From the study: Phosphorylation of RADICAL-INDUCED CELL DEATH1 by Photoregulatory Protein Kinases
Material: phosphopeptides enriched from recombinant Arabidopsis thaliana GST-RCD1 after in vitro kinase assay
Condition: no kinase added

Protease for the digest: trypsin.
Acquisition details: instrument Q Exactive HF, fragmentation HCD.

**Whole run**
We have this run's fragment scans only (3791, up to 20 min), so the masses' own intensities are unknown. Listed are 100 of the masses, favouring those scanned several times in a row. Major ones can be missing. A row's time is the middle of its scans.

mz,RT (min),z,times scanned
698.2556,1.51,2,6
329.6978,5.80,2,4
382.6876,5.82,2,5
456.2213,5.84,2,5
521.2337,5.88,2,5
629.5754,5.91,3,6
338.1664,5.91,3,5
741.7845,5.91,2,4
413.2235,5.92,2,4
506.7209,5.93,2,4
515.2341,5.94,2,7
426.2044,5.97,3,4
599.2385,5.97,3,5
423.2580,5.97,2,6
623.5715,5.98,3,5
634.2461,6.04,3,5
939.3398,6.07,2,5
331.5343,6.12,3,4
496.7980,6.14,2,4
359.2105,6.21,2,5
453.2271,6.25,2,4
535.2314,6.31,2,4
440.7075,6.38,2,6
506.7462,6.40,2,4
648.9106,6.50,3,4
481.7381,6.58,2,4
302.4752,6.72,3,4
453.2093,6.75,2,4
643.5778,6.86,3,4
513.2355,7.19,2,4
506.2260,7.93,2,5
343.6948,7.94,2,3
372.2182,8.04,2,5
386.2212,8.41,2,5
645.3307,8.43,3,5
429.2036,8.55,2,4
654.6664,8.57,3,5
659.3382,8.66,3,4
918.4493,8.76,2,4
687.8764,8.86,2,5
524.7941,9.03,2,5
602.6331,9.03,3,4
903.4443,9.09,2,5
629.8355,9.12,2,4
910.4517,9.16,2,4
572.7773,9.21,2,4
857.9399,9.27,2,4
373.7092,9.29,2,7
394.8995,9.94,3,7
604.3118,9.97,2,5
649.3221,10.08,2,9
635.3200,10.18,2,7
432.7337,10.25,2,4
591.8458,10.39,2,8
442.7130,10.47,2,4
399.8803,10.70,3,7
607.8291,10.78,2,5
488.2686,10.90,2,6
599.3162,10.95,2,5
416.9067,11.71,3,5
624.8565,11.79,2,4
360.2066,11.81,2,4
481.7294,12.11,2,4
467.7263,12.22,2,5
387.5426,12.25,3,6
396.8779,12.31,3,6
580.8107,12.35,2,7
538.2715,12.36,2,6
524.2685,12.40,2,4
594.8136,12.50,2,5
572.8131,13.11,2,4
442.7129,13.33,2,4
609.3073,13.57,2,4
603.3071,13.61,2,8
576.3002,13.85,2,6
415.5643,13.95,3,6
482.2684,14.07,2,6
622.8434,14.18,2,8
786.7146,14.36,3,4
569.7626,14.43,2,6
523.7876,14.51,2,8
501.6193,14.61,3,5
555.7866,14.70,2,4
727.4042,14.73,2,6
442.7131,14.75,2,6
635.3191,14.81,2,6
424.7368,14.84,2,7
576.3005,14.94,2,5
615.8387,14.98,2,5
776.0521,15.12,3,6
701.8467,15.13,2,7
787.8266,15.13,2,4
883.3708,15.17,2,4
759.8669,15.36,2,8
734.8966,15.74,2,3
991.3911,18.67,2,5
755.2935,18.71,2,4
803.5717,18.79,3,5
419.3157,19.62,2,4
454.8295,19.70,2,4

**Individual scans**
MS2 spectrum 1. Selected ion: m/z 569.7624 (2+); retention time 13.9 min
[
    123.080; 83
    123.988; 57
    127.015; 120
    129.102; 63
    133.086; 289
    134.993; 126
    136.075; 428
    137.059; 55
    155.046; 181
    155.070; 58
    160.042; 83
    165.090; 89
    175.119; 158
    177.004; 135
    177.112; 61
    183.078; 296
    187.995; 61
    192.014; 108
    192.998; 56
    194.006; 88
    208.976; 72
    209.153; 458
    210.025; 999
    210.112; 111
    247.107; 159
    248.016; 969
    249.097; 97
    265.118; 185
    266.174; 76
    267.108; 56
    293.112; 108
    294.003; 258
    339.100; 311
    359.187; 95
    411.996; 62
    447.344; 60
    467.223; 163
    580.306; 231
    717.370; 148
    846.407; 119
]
Sequence: YEEHLYER, very high
Protein: Glutathione S-transferase class-mu 26 kDa isozyme (P08515, Schistosoma japonicum)
Interpreted peaks:
175.119 y1
467.223 y3
580.306 y4
717.370 y5
359.187 y5^2+
846.407 y6
293.112 b2
265.118 a2
136.075 Y immonium

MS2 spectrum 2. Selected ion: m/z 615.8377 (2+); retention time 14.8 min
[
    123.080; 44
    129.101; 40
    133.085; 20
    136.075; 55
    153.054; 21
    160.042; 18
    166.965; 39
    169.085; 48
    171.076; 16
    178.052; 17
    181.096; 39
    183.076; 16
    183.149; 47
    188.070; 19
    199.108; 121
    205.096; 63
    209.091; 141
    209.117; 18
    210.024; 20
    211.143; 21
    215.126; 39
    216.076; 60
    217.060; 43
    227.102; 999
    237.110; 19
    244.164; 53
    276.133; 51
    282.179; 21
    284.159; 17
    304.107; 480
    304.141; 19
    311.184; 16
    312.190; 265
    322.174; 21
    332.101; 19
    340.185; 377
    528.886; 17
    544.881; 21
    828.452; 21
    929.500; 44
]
Sequence: STITTLQNQPK, moderate
Protein: Inactive poly [ADP-ribose] polymerase RCD1 (RCD1, Q8RY59), if the peptide is right
Interpreted peaks:
244.164 y2
828.452 y7
929.500 y8
129.101 y1-H2O
171.076 b2-H2O
284.159 b3-H2O

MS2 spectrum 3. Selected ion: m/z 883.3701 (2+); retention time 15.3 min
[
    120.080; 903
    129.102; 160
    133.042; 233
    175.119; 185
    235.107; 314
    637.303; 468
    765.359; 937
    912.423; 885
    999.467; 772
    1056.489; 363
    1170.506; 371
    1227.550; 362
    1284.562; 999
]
Sequence: FSSC(cam)GGGGGSFGAGGGFGSR, very high
Protein: Keratin, type II cytoskeletal 1 (KRT1, P04264, Homo sapiens) (or a close relative), a common contaminant
Interpreted peaks:
175.119 y1
637.303 y7
765.359 y9
912.423 y10
999.467 y11
1056.489 y12
1170.506 y14
1227.550 y15
1284.562 y16
235.107 b2
120.080 F immonium
133.042 C(cam) immonium

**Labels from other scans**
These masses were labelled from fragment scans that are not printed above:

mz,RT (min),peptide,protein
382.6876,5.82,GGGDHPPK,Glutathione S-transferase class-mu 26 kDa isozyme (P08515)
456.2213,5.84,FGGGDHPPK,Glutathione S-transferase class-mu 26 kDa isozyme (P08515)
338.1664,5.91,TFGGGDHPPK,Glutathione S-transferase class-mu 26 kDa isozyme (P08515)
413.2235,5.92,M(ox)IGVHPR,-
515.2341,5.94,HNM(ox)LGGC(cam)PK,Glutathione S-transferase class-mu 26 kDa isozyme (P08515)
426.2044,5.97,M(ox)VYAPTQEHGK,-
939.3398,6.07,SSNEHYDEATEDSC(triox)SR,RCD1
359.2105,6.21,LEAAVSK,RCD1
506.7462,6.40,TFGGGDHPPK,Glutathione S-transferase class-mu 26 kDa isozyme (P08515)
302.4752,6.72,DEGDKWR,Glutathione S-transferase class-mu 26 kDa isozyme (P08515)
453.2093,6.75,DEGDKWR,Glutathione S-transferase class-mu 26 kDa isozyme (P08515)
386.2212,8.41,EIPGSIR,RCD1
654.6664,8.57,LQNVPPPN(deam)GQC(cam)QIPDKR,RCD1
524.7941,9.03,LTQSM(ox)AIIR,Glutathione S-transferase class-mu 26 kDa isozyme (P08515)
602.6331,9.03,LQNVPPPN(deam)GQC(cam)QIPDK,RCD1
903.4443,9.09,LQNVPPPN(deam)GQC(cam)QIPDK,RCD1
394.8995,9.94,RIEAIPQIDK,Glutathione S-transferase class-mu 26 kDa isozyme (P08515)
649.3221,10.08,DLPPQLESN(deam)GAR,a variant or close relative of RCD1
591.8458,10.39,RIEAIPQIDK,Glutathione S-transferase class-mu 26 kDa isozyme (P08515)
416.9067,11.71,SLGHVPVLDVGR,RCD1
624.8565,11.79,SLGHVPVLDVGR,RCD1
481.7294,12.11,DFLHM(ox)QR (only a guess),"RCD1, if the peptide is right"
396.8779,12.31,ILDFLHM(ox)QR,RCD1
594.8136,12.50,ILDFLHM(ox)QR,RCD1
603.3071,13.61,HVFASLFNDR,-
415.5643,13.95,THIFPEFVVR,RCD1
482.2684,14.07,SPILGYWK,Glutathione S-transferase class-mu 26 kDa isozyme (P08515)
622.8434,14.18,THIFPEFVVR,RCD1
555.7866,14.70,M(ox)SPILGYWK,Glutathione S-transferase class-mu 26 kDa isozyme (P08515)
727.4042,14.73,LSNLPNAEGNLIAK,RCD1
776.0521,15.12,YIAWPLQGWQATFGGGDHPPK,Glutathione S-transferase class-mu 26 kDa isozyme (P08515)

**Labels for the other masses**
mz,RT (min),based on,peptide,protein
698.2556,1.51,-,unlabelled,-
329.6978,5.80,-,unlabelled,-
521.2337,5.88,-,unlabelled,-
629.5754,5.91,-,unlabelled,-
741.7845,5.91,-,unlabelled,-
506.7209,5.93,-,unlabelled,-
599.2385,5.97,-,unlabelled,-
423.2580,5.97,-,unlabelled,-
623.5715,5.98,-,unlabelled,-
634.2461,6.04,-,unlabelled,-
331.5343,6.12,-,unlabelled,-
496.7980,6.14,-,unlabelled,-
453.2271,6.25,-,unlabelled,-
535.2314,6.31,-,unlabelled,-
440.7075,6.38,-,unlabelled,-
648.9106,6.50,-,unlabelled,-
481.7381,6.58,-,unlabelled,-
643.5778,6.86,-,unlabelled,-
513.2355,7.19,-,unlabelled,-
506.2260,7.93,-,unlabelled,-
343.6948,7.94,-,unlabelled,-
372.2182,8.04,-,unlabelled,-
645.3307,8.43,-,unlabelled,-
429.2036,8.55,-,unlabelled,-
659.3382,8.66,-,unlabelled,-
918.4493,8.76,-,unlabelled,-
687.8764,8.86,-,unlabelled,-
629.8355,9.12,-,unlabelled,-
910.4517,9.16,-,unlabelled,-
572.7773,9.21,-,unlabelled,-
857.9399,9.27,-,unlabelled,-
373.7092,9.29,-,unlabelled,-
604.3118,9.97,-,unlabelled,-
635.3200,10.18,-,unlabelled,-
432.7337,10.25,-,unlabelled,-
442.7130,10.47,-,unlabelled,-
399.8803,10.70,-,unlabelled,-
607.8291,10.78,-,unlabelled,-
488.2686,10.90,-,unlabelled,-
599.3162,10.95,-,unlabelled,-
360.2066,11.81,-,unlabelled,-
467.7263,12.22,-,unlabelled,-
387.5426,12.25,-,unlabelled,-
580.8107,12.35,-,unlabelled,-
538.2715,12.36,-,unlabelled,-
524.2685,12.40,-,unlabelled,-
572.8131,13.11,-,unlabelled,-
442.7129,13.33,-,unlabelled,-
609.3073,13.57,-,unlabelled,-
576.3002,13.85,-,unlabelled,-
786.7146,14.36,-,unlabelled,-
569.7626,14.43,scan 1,YEEHLYER,Glutathione S-transferase class-mu 26 kDa isozyme (P08515)
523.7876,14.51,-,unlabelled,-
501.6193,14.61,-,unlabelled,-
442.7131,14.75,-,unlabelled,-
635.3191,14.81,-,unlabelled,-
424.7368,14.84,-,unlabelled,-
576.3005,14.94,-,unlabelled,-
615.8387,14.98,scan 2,STITTLQNQPK (uncertain),"RCD1, if the peptide is right"
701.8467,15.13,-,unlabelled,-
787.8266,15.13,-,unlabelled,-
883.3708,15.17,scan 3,FSSC(cam)GGGGGSFGAGGGFGSR,"KRT1 of Homo sapiens (or a close relative), a contaminant"
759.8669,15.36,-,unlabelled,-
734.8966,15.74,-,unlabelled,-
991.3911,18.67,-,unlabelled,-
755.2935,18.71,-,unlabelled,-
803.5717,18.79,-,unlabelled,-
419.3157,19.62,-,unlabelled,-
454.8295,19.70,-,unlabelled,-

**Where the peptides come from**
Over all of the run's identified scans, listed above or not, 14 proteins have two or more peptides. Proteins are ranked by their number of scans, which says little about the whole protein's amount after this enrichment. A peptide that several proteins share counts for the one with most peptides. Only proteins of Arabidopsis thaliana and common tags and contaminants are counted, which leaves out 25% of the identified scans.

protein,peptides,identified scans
"Inactive poly [ADP-ribose] polymerase RCD1 (RCD1, Q8RY59)",116,342
"Glutathione S-transferase class-mu 26 kDa isozyme (P08515, Schistosoma japonicum)",36,135
"Keratin, type II cytoskeletal 1 (KRT1, P04264, Homo sapiens), a common contaminant",27,41
"Keratin, type I cytoskeletal 9 (KRT9, P35527, Homo sapiens), a common contaminant",15,28
"Keratin, type I cytoskeletal 10 (KRT10, P13645, Homo sapiens), a common contaminant",14,18
"Trypsin (P00761, Sus scrofa), a common contaminant",11,17
"Keratin, type II cytoskeletal 5 (KRT5, P13647, Homo sapiens), a common contaminant",13,14
"Keratin, type I cytoskeletal 16 (KRT16, P08779, Homo sapiens), a common contaminant",13,14
"Keratin, type II cytoskeletal 2 epidermal (KRT2, P35908, Homo sapiens), a common contaminant",10,10
"Keratin, type II cytoskeletal 6B (KRT6B, P04259, Homo sapiens), a common contaminant",7,7
"Keratin, type I cytoskeletal 14 (KRT14, P02533, Homo sapiens), a common contaminant",4,4
"Keratin, type II cytoskeletal 6A (KRT6A, P02538, Homo sapiens), a common contaminant",2,2
"Dermcidin (DCD, P81605, Homo sapiens), a common contaminant",2,2
"Hornerin (HRNR, Q86YZ3, Homo sapiens), a common contaminant",2,2